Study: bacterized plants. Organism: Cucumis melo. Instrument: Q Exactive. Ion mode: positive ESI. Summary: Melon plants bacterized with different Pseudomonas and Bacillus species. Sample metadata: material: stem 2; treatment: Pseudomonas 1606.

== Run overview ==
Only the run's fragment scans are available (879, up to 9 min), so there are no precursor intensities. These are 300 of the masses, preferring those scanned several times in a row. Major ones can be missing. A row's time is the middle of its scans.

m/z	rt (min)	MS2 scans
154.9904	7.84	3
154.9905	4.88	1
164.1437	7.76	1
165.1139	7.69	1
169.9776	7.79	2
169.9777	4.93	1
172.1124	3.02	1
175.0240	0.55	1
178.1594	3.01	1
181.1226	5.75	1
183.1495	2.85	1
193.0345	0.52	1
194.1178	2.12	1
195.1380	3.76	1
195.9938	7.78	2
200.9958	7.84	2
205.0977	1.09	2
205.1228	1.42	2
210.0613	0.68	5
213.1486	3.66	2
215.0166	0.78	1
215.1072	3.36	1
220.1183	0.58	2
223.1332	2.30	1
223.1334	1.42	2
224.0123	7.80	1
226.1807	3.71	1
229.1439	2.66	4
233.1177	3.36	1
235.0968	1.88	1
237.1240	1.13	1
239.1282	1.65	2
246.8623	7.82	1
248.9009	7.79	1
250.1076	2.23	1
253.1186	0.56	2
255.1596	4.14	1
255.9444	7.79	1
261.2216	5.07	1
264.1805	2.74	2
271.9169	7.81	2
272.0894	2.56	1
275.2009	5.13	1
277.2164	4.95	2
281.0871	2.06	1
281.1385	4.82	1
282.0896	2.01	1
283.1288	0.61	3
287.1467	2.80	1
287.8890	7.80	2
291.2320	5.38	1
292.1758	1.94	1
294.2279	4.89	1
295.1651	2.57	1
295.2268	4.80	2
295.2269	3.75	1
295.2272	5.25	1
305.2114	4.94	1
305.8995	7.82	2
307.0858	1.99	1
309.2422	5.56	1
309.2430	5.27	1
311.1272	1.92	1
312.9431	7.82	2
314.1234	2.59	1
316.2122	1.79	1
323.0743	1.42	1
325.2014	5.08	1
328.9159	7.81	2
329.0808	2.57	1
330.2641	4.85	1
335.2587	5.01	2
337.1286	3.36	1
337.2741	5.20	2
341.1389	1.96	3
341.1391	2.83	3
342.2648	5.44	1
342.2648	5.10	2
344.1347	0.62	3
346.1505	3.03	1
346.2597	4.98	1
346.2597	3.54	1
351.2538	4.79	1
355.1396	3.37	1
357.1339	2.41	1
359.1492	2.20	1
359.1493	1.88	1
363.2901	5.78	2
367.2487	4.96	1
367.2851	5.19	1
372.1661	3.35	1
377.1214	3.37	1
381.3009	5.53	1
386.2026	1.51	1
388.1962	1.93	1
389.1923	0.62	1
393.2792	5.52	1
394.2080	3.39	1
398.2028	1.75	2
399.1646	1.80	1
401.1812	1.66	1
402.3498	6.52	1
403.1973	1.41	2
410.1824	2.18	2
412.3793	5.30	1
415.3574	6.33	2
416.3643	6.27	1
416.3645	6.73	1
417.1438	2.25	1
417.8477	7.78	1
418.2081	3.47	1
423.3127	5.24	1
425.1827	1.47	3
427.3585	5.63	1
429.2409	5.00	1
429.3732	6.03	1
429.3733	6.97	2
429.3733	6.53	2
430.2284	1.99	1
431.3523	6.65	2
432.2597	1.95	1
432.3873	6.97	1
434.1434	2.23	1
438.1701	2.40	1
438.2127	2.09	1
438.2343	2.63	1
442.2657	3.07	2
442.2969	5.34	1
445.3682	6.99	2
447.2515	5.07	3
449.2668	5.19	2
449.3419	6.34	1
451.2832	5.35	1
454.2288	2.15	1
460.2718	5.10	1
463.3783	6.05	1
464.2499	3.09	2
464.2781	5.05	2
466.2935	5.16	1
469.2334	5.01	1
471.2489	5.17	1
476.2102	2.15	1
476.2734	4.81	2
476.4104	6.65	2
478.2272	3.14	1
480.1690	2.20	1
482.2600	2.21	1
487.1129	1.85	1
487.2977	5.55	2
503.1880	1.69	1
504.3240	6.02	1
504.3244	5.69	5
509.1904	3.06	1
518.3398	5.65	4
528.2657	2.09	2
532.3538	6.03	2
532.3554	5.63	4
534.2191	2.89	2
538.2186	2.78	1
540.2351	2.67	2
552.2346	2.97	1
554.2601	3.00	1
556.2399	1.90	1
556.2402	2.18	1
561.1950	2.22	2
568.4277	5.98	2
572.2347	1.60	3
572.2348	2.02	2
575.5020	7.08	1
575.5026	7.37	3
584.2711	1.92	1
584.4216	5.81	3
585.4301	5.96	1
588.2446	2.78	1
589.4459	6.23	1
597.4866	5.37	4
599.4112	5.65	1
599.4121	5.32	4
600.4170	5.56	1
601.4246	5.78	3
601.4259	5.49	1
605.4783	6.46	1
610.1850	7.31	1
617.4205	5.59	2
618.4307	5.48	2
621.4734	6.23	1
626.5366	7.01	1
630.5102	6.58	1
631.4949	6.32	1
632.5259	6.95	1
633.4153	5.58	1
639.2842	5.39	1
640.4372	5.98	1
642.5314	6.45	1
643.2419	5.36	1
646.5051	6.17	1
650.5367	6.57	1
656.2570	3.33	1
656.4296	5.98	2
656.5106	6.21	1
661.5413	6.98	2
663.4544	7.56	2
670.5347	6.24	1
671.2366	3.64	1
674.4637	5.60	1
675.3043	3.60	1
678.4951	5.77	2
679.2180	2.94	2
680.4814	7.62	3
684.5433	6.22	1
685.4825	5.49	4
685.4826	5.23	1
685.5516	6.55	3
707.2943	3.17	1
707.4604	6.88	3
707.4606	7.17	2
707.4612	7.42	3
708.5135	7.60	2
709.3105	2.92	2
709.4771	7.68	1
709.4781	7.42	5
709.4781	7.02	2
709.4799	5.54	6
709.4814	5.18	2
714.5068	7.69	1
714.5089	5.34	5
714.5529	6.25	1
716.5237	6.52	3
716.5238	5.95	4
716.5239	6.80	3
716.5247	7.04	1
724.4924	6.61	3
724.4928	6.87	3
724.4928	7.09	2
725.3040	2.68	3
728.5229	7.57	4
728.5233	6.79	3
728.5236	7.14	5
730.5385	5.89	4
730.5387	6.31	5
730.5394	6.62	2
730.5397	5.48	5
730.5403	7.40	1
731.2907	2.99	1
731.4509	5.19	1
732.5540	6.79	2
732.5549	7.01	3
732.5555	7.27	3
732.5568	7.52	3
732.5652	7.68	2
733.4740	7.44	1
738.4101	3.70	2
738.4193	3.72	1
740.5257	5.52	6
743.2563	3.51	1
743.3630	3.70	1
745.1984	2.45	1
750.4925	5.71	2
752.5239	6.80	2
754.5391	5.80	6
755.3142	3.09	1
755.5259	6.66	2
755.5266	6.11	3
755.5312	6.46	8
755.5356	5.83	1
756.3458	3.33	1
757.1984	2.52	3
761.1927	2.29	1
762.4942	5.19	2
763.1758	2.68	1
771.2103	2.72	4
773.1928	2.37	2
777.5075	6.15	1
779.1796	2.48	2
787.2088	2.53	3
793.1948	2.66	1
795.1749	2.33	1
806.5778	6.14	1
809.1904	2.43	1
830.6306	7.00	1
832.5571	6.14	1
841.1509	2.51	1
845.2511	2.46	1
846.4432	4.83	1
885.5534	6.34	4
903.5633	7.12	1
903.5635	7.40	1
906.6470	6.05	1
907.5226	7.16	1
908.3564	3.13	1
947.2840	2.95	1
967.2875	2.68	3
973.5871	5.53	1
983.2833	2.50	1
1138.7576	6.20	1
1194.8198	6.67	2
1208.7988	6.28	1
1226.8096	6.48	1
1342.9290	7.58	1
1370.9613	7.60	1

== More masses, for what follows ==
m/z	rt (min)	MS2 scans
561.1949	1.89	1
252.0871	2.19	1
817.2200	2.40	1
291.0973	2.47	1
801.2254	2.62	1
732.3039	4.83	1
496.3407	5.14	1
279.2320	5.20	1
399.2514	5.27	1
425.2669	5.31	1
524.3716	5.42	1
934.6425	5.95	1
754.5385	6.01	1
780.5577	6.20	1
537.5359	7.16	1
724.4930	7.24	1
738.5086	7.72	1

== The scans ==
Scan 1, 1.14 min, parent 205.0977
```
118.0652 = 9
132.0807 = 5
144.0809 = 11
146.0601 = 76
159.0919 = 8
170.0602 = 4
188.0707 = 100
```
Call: Fragment formulas: 188.0707 C11H10NO2+, 146.0601 C9H8NO+, 144.0809 C10H10N+, 118.0652 C8H8N+. Putatively Tryptophan (C11H12N2O2, [M+H]+): c1cccc2c(CC(N)C(=O)O)c[nH]c12 Alternative with the same formula: O=C(O)CNCc1c[nH]c2ccccc12. (Organoheterocyclic compounds > Indoles and derivatives)

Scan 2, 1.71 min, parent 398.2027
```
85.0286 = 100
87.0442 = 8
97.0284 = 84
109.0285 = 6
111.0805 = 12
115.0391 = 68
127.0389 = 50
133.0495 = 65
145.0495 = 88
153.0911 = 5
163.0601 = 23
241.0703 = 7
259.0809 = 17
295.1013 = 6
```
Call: Fragment formulas: 145.0495 C6H9O4+, 133.0495 C5H9O4+, 127.0389 C6H7O3+, 115.0391 C5H7O3+, 97.0284 C5H5O2+, 85.0286 C4H5O2+. [M+NH4]+ of C16H28O10; a weak lead is C=C(C)CCOC1OC(COC2OCC(O)C(O)C2O)C(O)C(O)C1O or something close to it. Confidence 0.52. Class: Fatty Acyls.
Ranked candidates for C16H28O10 [M+NH4]+: C=C(C)CCOC1OC(COC2OCC(O)C(O)C2O)C(O)C(O)C1O: 0.08; C=C(C)CCOC1OC(COC2OC(CO)C(O)C2O)C(O)C(O)C1O: 0.05; CCC=CCOC1OC(COC2OCC(O)C(O)C2O)C(O)C(O)C1O: 0.05; other: 0.82

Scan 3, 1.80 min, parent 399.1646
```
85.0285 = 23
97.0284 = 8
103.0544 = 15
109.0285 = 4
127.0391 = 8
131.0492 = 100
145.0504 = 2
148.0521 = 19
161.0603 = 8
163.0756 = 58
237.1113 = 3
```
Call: Fragment formulas: 163.0756 C10H11O2+, 161.0603 C10H9O2+, 131.0492 C9H7O+, 103.0544 C8H7+, 97.0284 C5H5O2+, 85.0285 C4H5O2+. [M+H-H2O]+ of C19H28O10; a weak lead is COc1cc(C=CCO)ccc1OC(CO)COC1OC(CO)C(O)C(O)C1O or something close to it. Confidence 0.51.
Ranked candidates for C19H28O10 [M+H-H2O]+: COc1cc(C=CCO)ccc1OC(CO)COC1OC(CO)C(O)C(O)C1O: 0.14; COc1cc(C=CCOC(CO)COC2OC(CO)C(O)C(O)C2O)ccc1O: 0.04; other: 0.82

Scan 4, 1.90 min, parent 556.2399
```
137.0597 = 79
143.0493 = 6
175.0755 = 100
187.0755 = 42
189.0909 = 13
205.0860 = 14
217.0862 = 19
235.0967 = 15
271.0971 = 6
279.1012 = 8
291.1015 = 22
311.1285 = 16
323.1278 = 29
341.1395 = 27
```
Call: Fragments: 291.1015 C19H15O3+, 217.0862 C13H13O3+, 205.0860 C12H13O3+, 187.0755 C12H11O2+, 175.0755 C11H11O2+, 137.0597 C8H9O2+. [M+NH4]+ of C26H34O12; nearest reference COc1cc(C(O)C2COC(c3ccc(OC4OC(CO)C(O)C(O)C4O)c(OC)c3)C2CO)ccc1O, or a close isomer. The spectrum does not separate it from olivil 4-O-glucopyranoside (COc1cc(CC2(O)COC(c3ccc(OC4OC(CO)C(O)C(O)C4O)c(OC)c3)C2CO)ccc1O). Compound class: Lignans, neolignans and related compounds / Lignan glycosides.

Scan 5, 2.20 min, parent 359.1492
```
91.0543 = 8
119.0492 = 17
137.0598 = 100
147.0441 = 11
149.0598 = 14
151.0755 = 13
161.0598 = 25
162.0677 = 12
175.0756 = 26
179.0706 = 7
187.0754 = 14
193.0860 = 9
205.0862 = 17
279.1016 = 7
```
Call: Assigned product ions: 205.0862 C12H13O3+, 187.0754 C12H11O2+, 175.0756 C11H11O2+, 161.0598 C10H9O2+, 137.0598 C8H9O2+, 119.0492 C8H7O+. [M+H-H2O]+ of C20H24O7; best candidate, uncertain: COc1cc(C(O)C(CO)Oc2ccc(C=CCO)cc2OC)ccc1O. Confidence 0.59.
Ranked candidates for C20H24O7 [M+H-H2O]+: COc1cc(C(O)C(CO)Oc2ccc(C=CCO)cc2OC)ccc1O: 0.59; other: 0.41

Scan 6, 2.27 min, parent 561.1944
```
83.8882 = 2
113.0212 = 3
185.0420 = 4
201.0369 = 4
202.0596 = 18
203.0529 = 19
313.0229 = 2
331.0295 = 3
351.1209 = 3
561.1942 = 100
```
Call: Assigned product ions: 203.0529 C6H12NaO6+, 201.0369 C6H10NaO6+, 185.0420 C6H10NaO5+. [M+Na]+ of C26H34O12; a weak lead is COc1cc(C(OC2OC(CO)C(O)C(O)C2O)C(CO)Oc2ccc(C=CCO)cc2OC)ccc1O or something close to it. Confidence 0.53. Class: Organooxygen compounds.
Ranked candidates for C26H34O12 [M+Na]+: COc1cc(C(OC2OC(CO)C(O)C(O)C2O)C(CO)Oc2ccc(C=CCO)cc2OC)ccc1O: 0.23; COc1ccc(C(OC2OC(CO)C(O)C(O)C2O)C(CO)Oc2ccc(C=CCO)cc2OC)cc1O: 0.10; Citrusin A, COc1cc(C=CCO)ccc1OC(CO)C(O)c1ccc(OC2OC(CO)C(O)C(O)C2O)c(OC)c1: 0.06; COc1cc(C(O)C(COC2OC(CO)C(O)C(O)C2O)Oc2ccc(C=CCO)cc2OC)ccc1O: 0.05; other: 0.56

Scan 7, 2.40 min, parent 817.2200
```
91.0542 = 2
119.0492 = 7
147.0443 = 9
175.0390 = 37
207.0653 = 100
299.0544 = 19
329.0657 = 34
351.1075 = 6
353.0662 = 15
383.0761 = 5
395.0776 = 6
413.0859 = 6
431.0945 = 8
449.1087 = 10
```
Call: Fragment formulas: 329.0657 C17H13O7+, 299.0544 C16H11O6+, 207.0653 C11H11O4+, 175.0390 C10H7O3+. [M+H]+ of C38H40O20; a weak lead is 7-O-(6-sinapoylglucosyl)isoorientin, COc1cc(C=CC(=O)OCC2OC(Oc3cc4oc(-c5ccc(O)c(O)c5)cc(=O)c4c(O)c3C3OC(CO)C(O)C(O)C3O)C(O)C(O)C2O)cc(OC)c1O or something close to it. Confidence 0.53. Class: Flavonoids.
Ranked candidates for C38H40O20 [M+H]+: 7-O-(6-sinapoylglucosyl)isoorientin, COc1cc(C=CC(=O)OCC2OC(Oc3cc4oc(-c5ccc(O)c(O)c5)cc(=O)c4c(O)c3C3OC(CO)C(O)C(O)C3O)C(O)C(O)C2O)cc(OC)c1O: 0.27; other: 0.73

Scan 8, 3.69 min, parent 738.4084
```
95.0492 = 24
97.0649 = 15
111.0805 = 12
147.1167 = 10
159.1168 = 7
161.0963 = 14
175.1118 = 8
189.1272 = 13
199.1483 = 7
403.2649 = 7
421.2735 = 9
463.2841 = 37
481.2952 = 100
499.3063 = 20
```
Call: Tentative: Cucurbitacin B 2-O-beta-D-glucoside (C38H56O13, [M+NH4]+), CC(=O)OC(C)(C)C=CC(=O)C(C)(O)C1C(O)CC2(C)C3CC=C4C(CC(OC5OC(CO)C(O)C(O)C5O)C(=O)C4(C)C)C3(C)C(=O)CC12C, or a close isomer. (Lipids and lipid-like molecules > Steroids and steroid derivatives)

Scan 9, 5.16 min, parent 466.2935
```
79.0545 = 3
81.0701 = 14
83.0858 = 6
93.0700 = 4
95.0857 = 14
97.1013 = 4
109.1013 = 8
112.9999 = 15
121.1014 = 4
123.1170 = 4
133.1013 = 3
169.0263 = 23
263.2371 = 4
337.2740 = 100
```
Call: Peaks explained: 337.2740 C21H37O3+, 169.0263 C4H10O5P+, 112.9999 CH6O4P+, 81.0701 C6H9+. [M+NH4]+ of C22H41O7P; a weak lead is CCCCCC=CCC=CCCCCCCCC(=O)OCC(O)COP(=O)(O)OC or something close to it. Confidence 0.52. Class: Glycerophospholipids.

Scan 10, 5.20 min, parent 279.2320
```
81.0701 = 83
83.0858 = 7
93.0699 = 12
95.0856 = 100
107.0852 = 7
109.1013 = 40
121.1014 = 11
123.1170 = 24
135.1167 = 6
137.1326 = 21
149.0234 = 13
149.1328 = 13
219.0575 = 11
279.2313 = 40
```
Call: Assigned ions: 109.1013 C8H13+, 95.0856 C7H11+, 81.0701 C6H9+. Tentative: FA 18:3 (C18H30O2, [M+H]+). Belongs to fatty acid.

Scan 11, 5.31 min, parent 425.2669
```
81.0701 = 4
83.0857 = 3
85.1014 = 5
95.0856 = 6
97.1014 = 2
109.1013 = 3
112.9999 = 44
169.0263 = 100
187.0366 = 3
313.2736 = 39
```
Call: Fragments: 313.2736 C19H37O3+, 169.0263 C4H10O5P+, 112.9999 CH6O4P+, 95.0856 C7H11+. [M+H]+ of C20H41O7P; a weak lead is CCCCCCCCCCCCCCCC(=O)OCC(O)COP(=O)(O)OC or something close to it. Confidence 0.62. Class: Glycerophospholipids.

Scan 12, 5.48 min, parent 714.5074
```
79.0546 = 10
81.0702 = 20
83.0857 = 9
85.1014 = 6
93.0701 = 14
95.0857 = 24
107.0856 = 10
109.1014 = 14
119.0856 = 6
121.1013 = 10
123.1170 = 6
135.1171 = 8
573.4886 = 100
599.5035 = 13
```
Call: Fragments: 573.4886 C37H65O4+, 109.1014 C8H13+, 95.0857 C7H11+, 93.0701 C7H9+, 81.0702 C6H9+, 79.0546 C6H7+. Fragments are those of a phosphatidylethanolamine. Mass fits PE 34:3, C39H72NO8P, as [M+H]+.

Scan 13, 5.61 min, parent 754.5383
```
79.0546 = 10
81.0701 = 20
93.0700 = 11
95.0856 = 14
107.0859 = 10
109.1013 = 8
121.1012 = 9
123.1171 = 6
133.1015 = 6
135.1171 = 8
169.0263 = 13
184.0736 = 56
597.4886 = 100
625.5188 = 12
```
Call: Peaks explained: 597.4886 C39H65O4+, 184.0736 C5H15NO4P+, 81.0701 C6H9+. PC 34:4, C42H76NO8P, [M+H]+; phosphatidylcholine by its class-specific fragments.

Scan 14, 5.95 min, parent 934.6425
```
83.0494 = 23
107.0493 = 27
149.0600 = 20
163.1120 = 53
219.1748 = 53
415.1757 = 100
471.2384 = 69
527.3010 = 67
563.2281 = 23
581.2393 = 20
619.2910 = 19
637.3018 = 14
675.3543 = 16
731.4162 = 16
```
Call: Fragment formulas: 471.2384 C27H35O7+, 415.1757 C23H27O7+. [M+NH4]+ of C56H84O10, probably CC(C)(C)c1cc(CCC(=O)OCC(CO)(COC(=O)CCc2cc(C(C)(C)C)c(O)c(C(C)(C)C)c2)COC(=O)CCc2cc(C(C)(C)C)c(O)c(C(C)(C)C)c2)cc(C(C)(C)C)c1O. Confidence 0.75.
Ranked candidates for C56H84O10 [M+NH4]+: CC(C)(C)c1cc(CCC(=O)OCC(CO)(COC(=O)CCc2cc(C(C)(C)C)c(O)c(C(C)(C)C)c2)COC(=O)CCc2cc(C(C)(C)C)c(O)c(C(C)(C)C)c2)cc(C(C)(C)C)c1O: 0.75; other: 0.25

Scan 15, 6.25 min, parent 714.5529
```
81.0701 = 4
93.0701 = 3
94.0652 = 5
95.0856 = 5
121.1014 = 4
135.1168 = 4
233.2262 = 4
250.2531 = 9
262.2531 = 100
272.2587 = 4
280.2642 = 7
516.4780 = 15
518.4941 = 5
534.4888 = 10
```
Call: Fragments: 534.4888 C34H64NO3+, 516.4780 C34H62NO2+, 262.2531 C18H32N+. A weak lead: HexCer 34:2;O3, C40H75NO9, [M+H]+. Confidence 0.63.

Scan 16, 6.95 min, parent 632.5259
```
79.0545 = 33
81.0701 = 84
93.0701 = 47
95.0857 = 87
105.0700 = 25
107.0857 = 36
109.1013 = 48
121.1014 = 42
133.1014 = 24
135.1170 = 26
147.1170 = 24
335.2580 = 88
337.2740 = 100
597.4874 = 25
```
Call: Peaks explained: 337.2740 C21H37O3+, 335.2580 C21H35O3+, 109.1013 C8H13+, 95.0857 C7H11+, 93.0701 C7H9+, 81.0701 C6H9+. Lipid: DG 18:2_18:3 (C39H66O5, [M+NH4]+). Double-bond positions are not determined.

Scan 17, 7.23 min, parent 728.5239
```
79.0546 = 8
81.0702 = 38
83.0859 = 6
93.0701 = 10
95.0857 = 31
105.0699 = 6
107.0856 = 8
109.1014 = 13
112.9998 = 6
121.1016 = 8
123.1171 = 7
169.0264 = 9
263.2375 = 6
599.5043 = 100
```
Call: Assigned product ions: 599.5043 C39H67O4+, 109.1014 C8H13+, 95.0857 C7H11+, 81.0702 C6H9+. [M+NH4]+ of C40H71O8P; probably CCCCCC=CCC=CCCCCCCCC(=O)OCC(COP(=O)(O)OC)OC(=O)CCCCCCCC=CCC=CCCCCC or a near isomer. Confidence 0.74. Class: Glycerophospholipids.

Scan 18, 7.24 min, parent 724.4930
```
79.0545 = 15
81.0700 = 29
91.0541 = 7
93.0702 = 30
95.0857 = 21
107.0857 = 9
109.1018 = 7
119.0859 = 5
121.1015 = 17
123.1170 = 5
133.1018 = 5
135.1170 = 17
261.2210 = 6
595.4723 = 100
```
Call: [M+NH4]+ of C40H67O8P; probably CCC=CCC=CCC=CCCCCCCCC(=O)OCC(COP(=O)(O)OC)OC(=O)CCCCCCCC=CCC=CCC=CCC or a near isomer. Confidence 0.79.

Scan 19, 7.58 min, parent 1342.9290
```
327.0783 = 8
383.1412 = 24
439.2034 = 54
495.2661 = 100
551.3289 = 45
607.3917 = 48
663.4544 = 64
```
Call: [2M+NH4]+ of C42H63O4P; best candidate, uncertain: Tris(2,4-di-tert-butylphenyl)phosphate, CC(C)(C)c1ccc(OP(=O)(Oc2ccc(C(C)(C)C)cc2C(C)(C)C)Oc2ccc(C(C)(C)C)cc2C(C)(C)C)c(C(C)(C)C)c1. This ion alone may not settle the call. Confidence 0.63.

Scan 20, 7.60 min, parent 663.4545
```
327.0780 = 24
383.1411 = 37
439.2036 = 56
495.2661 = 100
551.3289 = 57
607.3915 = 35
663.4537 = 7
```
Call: Appears at about the same time as scan 19, and together they fit one molecule, C42H63O4P, as [2M+NH4]+ there and [M+H]+ here. Fragment formulas: 551.3289 C34H48O4P+, 495.2661 C30H40O4P+. Neutral formula C42H63O4P ([M+H]+); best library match Tris(2,4-di-tert-butylphenyl)phosphate, SMILES CC(C)(C)c1ccc(OP(=O)(Oc2ccc(C(C)(C)C)cc2C(C)(C)C)Oc2ccc(C(C)(C)C)cc2C(C)(C)C)c(C(C)(C)C)c1. (Organic acids and derivatives / Organic phosphoric acids and derivatives)

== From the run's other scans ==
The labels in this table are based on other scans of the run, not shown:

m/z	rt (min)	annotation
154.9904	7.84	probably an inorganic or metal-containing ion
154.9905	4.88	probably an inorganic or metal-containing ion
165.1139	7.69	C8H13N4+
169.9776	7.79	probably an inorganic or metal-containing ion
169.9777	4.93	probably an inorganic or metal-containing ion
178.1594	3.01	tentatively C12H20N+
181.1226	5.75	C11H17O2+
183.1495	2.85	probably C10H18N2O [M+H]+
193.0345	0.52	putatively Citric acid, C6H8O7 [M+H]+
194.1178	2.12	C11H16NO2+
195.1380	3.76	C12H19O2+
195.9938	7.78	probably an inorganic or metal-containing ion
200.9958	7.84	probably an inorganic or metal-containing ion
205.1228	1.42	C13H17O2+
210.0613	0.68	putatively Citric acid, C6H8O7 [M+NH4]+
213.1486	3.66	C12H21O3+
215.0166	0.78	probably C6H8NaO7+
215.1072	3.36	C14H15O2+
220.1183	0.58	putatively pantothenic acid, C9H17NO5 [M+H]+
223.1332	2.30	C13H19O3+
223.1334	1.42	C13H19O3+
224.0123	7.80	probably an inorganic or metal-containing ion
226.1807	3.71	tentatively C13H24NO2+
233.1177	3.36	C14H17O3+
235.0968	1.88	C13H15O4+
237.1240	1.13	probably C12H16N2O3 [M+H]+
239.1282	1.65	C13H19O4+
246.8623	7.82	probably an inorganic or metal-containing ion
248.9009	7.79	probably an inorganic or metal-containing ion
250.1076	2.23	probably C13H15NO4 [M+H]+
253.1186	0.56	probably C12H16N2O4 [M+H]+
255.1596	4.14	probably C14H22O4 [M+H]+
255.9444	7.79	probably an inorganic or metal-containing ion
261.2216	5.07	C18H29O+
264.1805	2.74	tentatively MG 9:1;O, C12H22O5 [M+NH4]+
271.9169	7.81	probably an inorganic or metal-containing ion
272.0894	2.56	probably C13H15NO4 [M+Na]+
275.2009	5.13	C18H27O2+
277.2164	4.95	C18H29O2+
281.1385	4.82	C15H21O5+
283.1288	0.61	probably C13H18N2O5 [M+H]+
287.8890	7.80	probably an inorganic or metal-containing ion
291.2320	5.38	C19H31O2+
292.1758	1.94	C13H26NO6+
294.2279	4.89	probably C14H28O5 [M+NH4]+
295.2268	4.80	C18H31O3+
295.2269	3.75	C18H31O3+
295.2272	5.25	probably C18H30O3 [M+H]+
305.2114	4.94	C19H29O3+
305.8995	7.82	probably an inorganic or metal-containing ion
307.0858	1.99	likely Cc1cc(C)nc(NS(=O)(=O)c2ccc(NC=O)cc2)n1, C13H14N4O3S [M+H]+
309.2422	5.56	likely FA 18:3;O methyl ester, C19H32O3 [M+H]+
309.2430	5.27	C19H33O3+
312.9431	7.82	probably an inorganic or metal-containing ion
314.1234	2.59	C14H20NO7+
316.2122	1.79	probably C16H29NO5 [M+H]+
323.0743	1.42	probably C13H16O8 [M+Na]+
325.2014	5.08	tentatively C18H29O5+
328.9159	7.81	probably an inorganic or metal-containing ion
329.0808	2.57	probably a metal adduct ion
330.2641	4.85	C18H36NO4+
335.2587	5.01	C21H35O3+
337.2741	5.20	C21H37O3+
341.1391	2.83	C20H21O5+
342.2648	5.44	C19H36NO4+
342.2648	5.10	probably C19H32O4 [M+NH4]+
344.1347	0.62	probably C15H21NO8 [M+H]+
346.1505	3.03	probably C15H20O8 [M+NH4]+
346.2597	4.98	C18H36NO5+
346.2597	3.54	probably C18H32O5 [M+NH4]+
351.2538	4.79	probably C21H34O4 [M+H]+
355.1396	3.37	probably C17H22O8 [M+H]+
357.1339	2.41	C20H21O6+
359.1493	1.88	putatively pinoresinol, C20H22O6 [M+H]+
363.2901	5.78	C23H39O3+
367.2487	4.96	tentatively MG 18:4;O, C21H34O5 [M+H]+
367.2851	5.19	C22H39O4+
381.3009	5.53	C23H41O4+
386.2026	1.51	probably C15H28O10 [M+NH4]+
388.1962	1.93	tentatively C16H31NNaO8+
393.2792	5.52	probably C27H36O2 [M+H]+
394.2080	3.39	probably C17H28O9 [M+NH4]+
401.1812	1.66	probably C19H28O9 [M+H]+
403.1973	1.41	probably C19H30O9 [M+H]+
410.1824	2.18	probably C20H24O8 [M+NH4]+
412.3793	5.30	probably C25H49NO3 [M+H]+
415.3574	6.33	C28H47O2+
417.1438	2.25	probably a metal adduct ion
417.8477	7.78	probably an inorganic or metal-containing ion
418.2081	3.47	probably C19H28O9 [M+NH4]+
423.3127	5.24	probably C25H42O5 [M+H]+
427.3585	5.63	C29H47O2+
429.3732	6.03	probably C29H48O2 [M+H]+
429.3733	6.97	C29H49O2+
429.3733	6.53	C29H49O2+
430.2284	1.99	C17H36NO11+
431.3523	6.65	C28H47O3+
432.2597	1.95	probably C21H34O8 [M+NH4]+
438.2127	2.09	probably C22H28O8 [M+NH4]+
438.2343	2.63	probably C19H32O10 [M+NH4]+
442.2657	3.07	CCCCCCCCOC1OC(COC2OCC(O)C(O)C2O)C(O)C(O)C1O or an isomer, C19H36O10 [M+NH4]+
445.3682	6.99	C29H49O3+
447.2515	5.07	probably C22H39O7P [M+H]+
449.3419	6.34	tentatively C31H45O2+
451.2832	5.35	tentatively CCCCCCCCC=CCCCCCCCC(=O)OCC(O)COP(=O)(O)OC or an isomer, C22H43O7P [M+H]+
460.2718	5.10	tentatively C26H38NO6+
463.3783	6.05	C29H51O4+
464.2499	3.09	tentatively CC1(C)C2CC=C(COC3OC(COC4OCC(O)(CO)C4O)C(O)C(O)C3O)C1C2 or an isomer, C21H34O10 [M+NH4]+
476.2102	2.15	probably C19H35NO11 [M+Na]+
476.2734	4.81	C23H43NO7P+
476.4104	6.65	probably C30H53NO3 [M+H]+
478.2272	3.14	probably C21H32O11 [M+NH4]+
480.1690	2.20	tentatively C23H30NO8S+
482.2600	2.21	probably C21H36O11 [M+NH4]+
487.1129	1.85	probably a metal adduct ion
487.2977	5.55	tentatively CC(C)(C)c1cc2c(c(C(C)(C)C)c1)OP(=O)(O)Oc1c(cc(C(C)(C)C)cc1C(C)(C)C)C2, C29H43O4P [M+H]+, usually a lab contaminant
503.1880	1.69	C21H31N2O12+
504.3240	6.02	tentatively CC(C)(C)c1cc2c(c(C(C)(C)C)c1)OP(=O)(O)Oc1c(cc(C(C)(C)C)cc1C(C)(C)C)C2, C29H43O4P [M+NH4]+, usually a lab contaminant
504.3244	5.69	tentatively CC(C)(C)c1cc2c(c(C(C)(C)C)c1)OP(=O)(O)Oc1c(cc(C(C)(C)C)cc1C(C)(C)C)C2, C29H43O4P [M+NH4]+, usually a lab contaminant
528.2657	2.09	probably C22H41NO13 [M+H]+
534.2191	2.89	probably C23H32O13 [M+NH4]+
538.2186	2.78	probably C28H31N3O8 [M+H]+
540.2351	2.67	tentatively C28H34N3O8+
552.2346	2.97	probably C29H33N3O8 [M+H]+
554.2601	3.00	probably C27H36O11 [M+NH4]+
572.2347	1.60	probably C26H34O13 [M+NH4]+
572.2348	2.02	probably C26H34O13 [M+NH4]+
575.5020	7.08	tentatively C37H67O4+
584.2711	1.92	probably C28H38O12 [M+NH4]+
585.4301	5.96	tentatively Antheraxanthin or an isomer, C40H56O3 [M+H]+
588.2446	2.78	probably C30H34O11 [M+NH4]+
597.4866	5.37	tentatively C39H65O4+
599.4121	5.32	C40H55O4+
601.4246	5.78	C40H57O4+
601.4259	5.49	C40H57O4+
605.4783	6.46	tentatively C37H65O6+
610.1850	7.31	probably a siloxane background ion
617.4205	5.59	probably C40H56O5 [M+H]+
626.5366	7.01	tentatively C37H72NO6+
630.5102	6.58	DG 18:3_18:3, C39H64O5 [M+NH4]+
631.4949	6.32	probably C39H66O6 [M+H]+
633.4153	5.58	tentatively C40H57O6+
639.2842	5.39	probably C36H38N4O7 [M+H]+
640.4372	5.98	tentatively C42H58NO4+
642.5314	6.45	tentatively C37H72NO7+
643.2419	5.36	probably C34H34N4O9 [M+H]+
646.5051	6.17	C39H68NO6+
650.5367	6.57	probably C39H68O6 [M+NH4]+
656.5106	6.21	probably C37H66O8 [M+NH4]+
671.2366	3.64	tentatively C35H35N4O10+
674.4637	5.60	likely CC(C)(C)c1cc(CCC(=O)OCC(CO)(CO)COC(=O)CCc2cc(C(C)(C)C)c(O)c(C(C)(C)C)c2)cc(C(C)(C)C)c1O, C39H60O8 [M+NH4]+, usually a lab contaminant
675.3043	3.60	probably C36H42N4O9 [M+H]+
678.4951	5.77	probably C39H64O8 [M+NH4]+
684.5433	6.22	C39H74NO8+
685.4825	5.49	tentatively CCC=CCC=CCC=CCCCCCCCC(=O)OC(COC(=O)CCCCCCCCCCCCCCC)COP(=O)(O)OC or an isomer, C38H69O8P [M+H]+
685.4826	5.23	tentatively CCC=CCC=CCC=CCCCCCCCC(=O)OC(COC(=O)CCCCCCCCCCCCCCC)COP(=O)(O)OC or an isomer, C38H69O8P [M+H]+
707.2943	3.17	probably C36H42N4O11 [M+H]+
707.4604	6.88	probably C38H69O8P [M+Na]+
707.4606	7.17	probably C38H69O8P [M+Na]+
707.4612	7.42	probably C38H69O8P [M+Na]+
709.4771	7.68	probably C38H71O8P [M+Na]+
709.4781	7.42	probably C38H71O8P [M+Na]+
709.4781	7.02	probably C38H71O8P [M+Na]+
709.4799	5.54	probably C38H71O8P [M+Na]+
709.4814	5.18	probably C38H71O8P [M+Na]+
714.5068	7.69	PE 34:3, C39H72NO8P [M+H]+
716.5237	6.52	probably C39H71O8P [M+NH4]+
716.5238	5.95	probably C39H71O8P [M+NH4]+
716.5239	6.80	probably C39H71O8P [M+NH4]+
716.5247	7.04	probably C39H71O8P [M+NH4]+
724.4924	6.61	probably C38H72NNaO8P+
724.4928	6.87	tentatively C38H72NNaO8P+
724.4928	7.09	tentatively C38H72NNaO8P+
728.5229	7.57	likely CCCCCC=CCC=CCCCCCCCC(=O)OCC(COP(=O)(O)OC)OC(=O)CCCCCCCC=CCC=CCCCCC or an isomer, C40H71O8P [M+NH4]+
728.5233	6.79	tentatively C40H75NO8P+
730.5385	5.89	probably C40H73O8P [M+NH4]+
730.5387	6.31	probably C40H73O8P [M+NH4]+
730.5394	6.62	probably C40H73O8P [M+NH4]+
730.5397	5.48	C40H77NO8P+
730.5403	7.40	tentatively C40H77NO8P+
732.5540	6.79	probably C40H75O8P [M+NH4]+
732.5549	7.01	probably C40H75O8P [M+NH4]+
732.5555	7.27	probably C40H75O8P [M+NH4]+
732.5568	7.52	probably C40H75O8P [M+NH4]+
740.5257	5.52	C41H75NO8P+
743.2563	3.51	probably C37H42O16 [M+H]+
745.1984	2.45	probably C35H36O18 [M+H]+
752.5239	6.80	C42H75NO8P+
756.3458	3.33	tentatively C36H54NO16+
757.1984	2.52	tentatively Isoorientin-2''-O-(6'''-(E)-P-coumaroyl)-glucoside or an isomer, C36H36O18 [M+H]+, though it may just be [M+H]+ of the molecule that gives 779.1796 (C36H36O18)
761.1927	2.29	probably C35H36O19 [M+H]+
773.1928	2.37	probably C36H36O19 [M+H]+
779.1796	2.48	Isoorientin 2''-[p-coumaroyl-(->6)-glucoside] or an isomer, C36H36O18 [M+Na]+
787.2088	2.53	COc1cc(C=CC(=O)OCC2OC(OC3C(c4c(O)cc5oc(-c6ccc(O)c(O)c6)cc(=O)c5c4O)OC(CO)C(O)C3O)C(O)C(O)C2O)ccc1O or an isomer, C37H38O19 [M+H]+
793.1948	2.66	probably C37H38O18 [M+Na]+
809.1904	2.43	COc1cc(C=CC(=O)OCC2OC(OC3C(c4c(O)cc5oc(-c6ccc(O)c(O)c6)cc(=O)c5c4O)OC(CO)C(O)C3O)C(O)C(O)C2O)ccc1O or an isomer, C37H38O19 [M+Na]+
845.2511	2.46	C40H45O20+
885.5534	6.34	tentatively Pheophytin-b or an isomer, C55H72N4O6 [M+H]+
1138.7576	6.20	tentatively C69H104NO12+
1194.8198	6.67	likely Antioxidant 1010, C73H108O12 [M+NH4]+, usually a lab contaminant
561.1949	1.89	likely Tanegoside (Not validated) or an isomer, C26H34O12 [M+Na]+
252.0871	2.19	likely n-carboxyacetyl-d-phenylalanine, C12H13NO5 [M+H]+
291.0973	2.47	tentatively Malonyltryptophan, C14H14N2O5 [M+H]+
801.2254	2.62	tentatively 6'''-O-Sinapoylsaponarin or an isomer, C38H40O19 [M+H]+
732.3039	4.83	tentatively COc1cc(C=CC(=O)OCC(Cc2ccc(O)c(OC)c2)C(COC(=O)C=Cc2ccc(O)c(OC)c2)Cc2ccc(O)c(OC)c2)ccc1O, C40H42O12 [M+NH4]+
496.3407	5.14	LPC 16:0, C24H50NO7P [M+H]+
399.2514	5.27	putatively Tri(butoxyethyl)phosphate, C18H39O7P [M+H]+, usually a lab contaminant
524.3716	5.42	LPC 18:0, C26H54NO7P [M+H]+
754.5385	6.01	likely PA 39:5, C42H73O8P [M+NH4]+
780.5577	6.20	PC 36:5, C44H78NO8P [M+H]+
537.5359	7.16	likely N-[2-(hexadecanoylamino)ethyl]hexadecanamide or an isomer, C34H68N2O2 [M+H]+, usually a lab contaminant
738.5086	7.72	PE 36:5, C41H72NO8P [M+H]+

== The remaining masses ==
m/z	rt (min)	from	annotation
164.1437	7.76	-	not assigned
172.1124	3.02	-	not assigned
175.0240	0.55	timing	probably [M+H-H2O]+ of the molecule that gives 193.0345 (putatively Citric acid)
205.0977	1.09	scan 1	putatively Tryptophan or an isomer, C11H12N2O2 [M+H]+
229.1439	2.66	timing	probably [M+H-H2O]+ of the molecule that gives 264.1805 (tentatively MG 9:1;O)
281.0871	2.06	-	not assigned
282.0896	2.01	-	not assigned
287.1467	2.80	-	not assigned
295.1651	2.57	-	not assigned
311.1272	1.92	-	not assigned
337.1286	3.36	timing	probably [M+H-H2O]+ of the molecule that gives 355.1396 (C17H22O8)
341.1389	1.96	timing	probably [M+H-H2O]+ of the molecule that gives 359.1493 (putatively pinoresinol)
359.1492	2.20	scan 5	tentatively COc1cc(C(O)C(CO)Oc2ccc(C=CCO)cc2OC)ccc1O, C20H24O7 [M+H-H2O]+
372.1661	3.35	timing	probably [M+NH4]+ of the molecule that gives 355.1396 (C17H22O8)
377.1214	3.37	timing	probably [M+Na]+ of the molecule that gives 355.1396 (C17H22O8)
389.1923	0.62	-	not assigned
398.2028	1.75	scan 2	tentatively C=C(C)CCOC1OC(COC2OCC(O)C(O)C2O)C(O)C(O)C1O or an isomer, C16H28O10 [M+NH4]+
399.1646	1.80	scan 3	tentatively COc1cc(C=CCO)ccc1OC(CO)COC1OC(CO)C(O)C(O)C1O or an isomer, C19H28O10 [M+H-H2O]+
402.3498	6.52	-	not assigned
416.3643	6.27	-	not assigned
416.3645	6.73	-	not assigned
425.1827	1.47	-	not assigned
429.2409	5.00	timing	probably [M+H-H2O]+ of the molecule that gives 447.2515 (C22H39O7P)
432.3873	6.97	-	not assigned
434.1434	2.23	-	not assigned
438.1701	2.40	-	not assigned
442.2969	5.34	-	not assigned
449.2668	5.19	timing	probably [M+H]+ of the molecule that gives 466.2935 (tentatively CCCCCC=CCC=CCCCCCCCC(=O)OCC(O)COP(=O)(O)OC or an isomer)
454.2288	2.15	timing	probably [M+H]+ of the molecule that gives 476.2102 (C19H35NO11)
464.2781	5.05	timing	probably [M+NH4]+ of the molecule that gives 447.2515 (C22H39O7P)
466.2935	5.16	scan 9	tentatively CCCCCC=CCC=CCCCCCCCC(=O)OCC(O)COP(=O)(O)OC or an isomer, C22H41O7P [M+NH4]+
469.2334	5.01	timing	probably [M+Na]+ of the molecule that gives 447.2515 (C22H39O7P)
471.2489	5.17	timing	probably [M+Na]+ of the molecule that gives 466.2935 (tentatively CCCCCC=CCC=CCCCCCCCC(=O)OCC(O)COP(=O)(O)OC or an isomer)
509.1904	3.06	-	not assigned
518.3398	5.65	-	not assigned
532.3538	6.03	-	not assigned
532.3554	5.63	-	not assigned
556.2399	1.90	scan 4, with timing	tentatively COc1cc(C(O)C2COC(c3ccc(OC4OC(CO)C(O)C(O)C4O)c(OC)c3)C2CO)ccc1O or an isomer, C26H34O12 [M+NH4]+, though it may just be [M+NH4]+ of the molecule that gives 561.1949 (likely Tanegoside (Not validated) or an isomer)
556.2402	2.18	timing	probably [M+NH4]+ of the molecule that gives 561.1950 (C26H34O12)
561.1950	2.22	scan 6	tentatively COc1cc(C(OC2OC(CO)C(O)C(O)C2O)C(CO)Oc2ccc(C=CCO)cc2OC)ccc1O or an isomer, C26H34O12 [M+Na]+
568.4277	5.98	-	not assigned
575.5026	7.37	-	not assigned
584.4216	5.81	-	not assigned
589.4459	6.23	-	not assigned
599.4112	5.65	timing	probably [M+H-H2O]+ of the molecule that gives 617.4205 (C40H56O5)
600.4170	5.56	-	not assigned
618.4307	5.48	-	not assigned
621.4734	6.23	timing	probably [M+H-H2O]+ of the molecule that gives 656.5106 (C37H66O8)
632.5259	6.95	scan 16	DG 18:2_18:3, C39H66O5 [M+NH4]+
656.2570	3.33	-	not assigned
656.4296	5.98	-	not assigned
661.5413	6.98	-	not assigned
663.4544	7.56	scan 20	putatively Tris(2,4-di-tert-butylphenyl)phosphate, C42H63O4P [M+H]+, usually a lab contaminant
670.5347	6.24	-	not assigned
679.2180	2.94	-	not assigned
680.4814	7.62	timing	probably [M+NH4]+ of the molecule that gives 663.4544 (putatively Tris(2,4-di-tert-butylphenyl)phosphate), usually a lab contaminant
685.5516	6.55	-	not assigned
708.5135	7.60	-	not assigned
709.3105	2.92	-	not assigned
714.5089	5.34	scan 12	PE 34:3, C39H72NO8P [M+H]+
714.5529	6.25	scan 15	tentatively HexCer 34:2;O3, C40H75NO9 [M+H]+
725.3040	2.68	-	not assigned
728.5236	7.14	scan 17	likely CCCCCC=CCC=CCCCCCCCC(=O)OCC(COP(=O)(O)OC)OC(=O)CCCCCCCC=CCC=CCCCCC or an isomer, C40H71O8P [M+NH4]+
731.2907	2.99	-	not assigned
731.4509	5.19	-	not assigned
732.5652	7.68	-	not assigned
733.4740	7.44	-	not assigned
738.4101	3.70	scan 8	tentatively Cucurbitacin B 2-O-beta-D-glucoside or an isomer, C38H56O13 [M+NH4]+
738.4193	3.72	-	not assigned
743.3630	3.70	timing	probably [M+Na]+ of the molecule that gives 738.4101 (tentatively Cucurbitacin B 2-O-beta-D-glucoside or an isomer)
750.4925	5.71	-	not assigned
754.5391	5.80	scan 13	PC 34:4, C42H76NO8P [M+H]+
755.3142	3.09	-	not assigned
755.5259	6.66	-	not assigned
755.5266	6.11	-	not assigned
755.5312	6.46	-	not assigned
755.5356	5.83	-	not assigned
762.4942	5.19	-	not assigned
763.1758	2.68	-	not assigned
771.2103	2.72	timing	probably [M+H]+ of the molecule that gives 793.1948 (C37H38O18)
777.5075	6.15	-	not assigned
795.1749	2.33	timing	probably [M+Na]+ of the molecule that gives 773.1928 (C36H36O19)
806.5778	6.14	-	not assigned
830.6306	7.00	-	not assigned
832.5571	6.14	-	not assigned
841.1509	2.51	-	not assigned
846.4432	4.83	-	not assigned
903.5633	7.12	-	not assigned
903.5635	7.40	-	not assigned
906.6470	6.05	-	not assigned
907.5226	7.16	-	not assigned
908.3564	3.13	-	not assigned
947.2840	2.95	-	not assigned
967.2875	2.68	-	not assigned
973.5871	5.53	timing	probably [2M+H]+ of the molecule that gives 487.2977 (C29H43O4P), usually a lab contaminant
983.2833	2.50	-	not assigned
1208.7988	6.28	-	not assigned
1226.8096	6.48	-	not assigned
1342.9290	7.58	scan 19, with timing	probably [2M+NH4]+ of the molecule that gives 663.4544 (putatively Tris(2,4-di-tert-butylphenyl)phosphate), usually a lab contaminant
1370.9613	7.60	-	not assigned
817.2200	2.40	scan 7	tentatively 7-O-(6-sinapoylglucosyl)isoorientin or an isomer, C38H40O20 [M+H]+
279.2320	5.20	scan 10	tentatively FA 18:3 or an isomer, C18H30O2 [M+H]+
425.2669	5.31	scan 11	tentatively CCCCCCCCCCCCCCCC(=O)OCC(O)COP(=O)(O)OC or an isomer, C20H41O7P [M+H]+
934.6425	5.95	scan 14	likely CC(C)(C)c1cc(CCC(=O)OCC(CO)(COC(=O)CCc2cc(C(C)(C)C)c(O)c(C(C)(C)C)c2)COC(=O)CCc2cc(C(C)(C)C)c(O)c(C(C)(C)C)c2)cc(C(C)(C)C)c1O, C56H84O10 [M+NH4]+, usually a lab contaminant
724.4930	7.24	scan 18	likely CCC=CCC=CCC=CCCCCCCCC(=O)OCC(COP(=O)(O)OC)OC(=O)CCCCCCCC=CCC=CCC=CCC or an isomer, C40H67O8P [M+NH4]+

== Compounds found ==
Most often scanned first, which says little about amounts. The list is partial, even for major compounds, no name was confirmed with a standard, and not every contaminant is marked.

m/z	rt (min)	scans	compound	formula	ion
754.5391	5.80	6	PC 34:4	C42H76NO8P	[M+H]+
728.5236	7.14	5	likely CCCCCC=CCC=CCCCCCCCC(=O)OCC(COP(=O)(O)OC)OC(=O)CCCCCCCC=CCC=CCCCCC or an isomer	C40H71O8P	[M+NH4]+
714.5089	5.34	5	PE 34:3	C39H72NO8P	[M+H]+
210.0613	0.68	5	putatively Citric acid	C6H8O7	[M+NH4]+
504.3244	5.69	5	tentatively CC(C)(C)c1cc2c(c(C(C)(C)C)c1)OP(=O)(O)Oc1c(cc(C(C)(C)C)cc1C(C)(C)C)C2, usually a lab contaminant	C29H43O4P	[M+NH4]+
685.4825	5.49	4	tentatively CCC=CCC=CCC=CCCCCCCCC(=O)OC(COC(=O)CCCCCCCCCCCCCCC)COP(=O)(O)OC or an isomer	C38H69O8P	[M+H]+
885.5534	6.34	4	tentatively Pheophytin-b or an isomer	C55H72N4O6	[M+H]+
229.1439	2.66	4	tentatively MG 9:1;O	C12H22O5	probably [M+H-H2O]+
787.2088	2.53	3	COc1cc(C=CC(=O)OCC2OC(OC3C(c4c(O)cc5oc(-c6ccc(O)c(O)c6)cc(=O)c5c4O)OC(CO)C(O)C3O)C(O)C(O)C2O)ccc1O or an isomer	C37H38O19	[M+H]+
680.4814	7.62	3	putatively Tris(2,4-di-tert-butylphenyl)phosphate, usually a lab contaminant	C42H63O4P	probably [M+NH4]+
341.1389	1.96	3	putatively pinoresinol	C20H22O6	probably [M+H-H2O]+
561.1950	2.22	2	tentatively COc1cc(C(OC2OC(CO)C(O)C(O)C2O)C(CO)Oc2ccc(C=CCO)cc2OC)ccc1O or an isomer	C26H34O12	[M+Na]+
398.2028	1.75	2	tentatively C=C(C)CCOC1OC(COC2OCC(O)C(O)C2O)C(O)C(O)C1O or an isomer	C16H28O10	[M+NH4]+
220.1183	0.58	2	putatively pantothenic acid	C9H17NO5	[M+H]+
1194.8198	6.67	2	likely Antioxidant 1010, usually a lab contaminant	C73H108O12	[M+NH4]+
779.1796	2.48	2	Isoorientin 2''-[p-coumaroyl-(->6)-glucoside] or an isomer	C36H36O18	[M+Na]+
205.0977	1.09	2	putatively Tryptophan or an isomer	C11H12N2O2	[M+H]+
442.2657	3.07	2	CCCCCCCCOC1OC(COC2OCC(O)C(O)C2O)C(O)C(O)C1O or an isomer	C19H36O10	[M+NH4]+
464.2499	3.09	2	tentatively CC1(C)C2CC=C(COC3OC(COC4OCC(O)(CO)C4O)C(O)C(O)C3O)C1C2 or an isomer	C21H34O10	[M+NH4]+
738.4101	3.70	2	tentatively Cucurbitacin B 2-O-beta-D-glucoside or an isomer	C38H56O13	[M+NH4]+
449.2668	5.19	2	tentatively CCCCCC=CCC=CCCCCCCCC(=O)OCC(O)COP(=O)(O)OC or an isomer	C22H41O7P	probably [M+H]+
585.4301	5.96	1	tentatively Antheraxanthin or an isomer	C40H56O3	[M+H]+
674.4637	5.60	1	likely CC(C)(C)c1cc(CCC(=O)OCC(CO)(CO)COC(=O)CCc2cc(C(C)(C)C)c(O)c(C(C)(C)C)c2)cc(C(C)(C)C)c1O, usually a lab contaminant	C39H60O8	[M+NH4]+
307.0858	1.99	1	likely Cc1cc(C)nc(NS(=O)(=O)c2ccc(NC=O)cc2)n1	C13H14N4O3S	[M+H]+
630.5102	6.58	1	DG 18:3_18:3	C39H64O5	[M+NH4]+
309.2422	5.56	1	likely FA 18:3;O methyl ester	C19H32O3	[M+H]+
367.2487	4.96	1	tentatively MG 18:4;O	C21H34O5	[M+H]+
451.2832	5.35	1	tentatively CCCCCCCCC=CCCCCCCCC(=O)OCC(O)COP(=O)(O)OC or an isomer	C22H43O7P	[M+H]+
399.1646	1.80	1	tentatively COc1cc(C=CCO)ccc1OC(CO)COC1OC(CO)C(O)C(O)C1O or an isomer	C19H28O10	[M+H-H2O]+
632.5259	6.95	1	DG 18:2_18:3	C39H66O5	[M+NH4]+
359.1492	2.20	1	tentatively COc1cc(C(O)C(CO)Oc2ccc(C=CCO)cc2OC)ccc1O	C20H24O7	[M+H-H2O]+
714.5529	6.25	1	tentatively HexCer 34:2;O3	C40H75NO9	[M+H]+
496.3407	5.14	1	LPC 16:0	C24H50NO7P	[M+H]+
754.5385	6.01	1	likely PA 39:5	C42H73O8P	[M+NH4]+
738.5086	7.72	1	PE 36:5	C41H72NO8P	[M+H]+
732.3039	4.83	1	tentatively COc1cc(C=CC(=O)OCC(Cc2ccc(O)c(OC)c2)C(COC(=O)C=Cc2ccc(O)c(OC)c2)Cc2ccc(O)c(OC)c2)ccc1O	C40H42O12	[M+NH4]+
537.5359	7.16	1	likely N-[2-(hexadecanoylamino)ethyl]hexadecanamide or an isomer, usually a lab contaminant	C34H68N2O2	[M+H]+
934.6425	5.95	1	likely CC(C)(C)c1cc(CCC(=O)OCC(CO)(COC(=O)CCc2cc(C(C)(C)C)c(O)c(C(C)(C)C)c2)COC(=O)CCc2cc(C(C)(C)C)c(O)c(C(C)(C)C)c2)cc(C(C)(C)C)c1O, usually a lab contaminant	C56H84O10	[M+NH4]+
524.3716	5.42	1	LPC 18:0	C26H54NO7P	[M+H]+
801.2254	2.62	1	tentatively 6'''-O-Sinapoylsaponarin or an isomer	C38H40O19	[M+H]+
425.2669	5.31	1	tentatively CCCCCCCCCCCCCCCC(=O)OCC(O)COP(=O)(O)OC or an isomer	C20H41O7P	[M+H]+
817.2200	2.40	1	tentatively 7-O-(6-sinapoylglucosyl)isoorientin or an isomer	C38H40O20	[M+H]+
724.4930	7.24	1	likely CCC=CCC=CCC=CCCCCCCCC(=O)OCC(COP(=O)(O)OC)OC(=O)CCCCCCCC=CCC=CCC=CCC or an isomer	C40H67O8P	[M+NH4]+
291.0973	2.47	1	tentatively Malonyltryptophan	C14H14N2O5	[M+H]+
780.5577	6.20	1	PC 36:5	C44H78NO8P	[M+H]+
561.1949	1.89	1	likely Tanegoside (Not validated) or an isomer	C26H34O12	[M+Na]+
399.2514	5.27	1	putatively Tri(butoxyethyl)phosphate, usually a lab contaminant	C18H39O7P	[M+H]+
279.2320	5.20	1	tentatively FA 18:3 or an isomer	C18H30O2	[M+H]+
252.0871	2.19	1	likely n-carboxyacetyl-d-phenylalanine	C12H13NO5	[M+H]+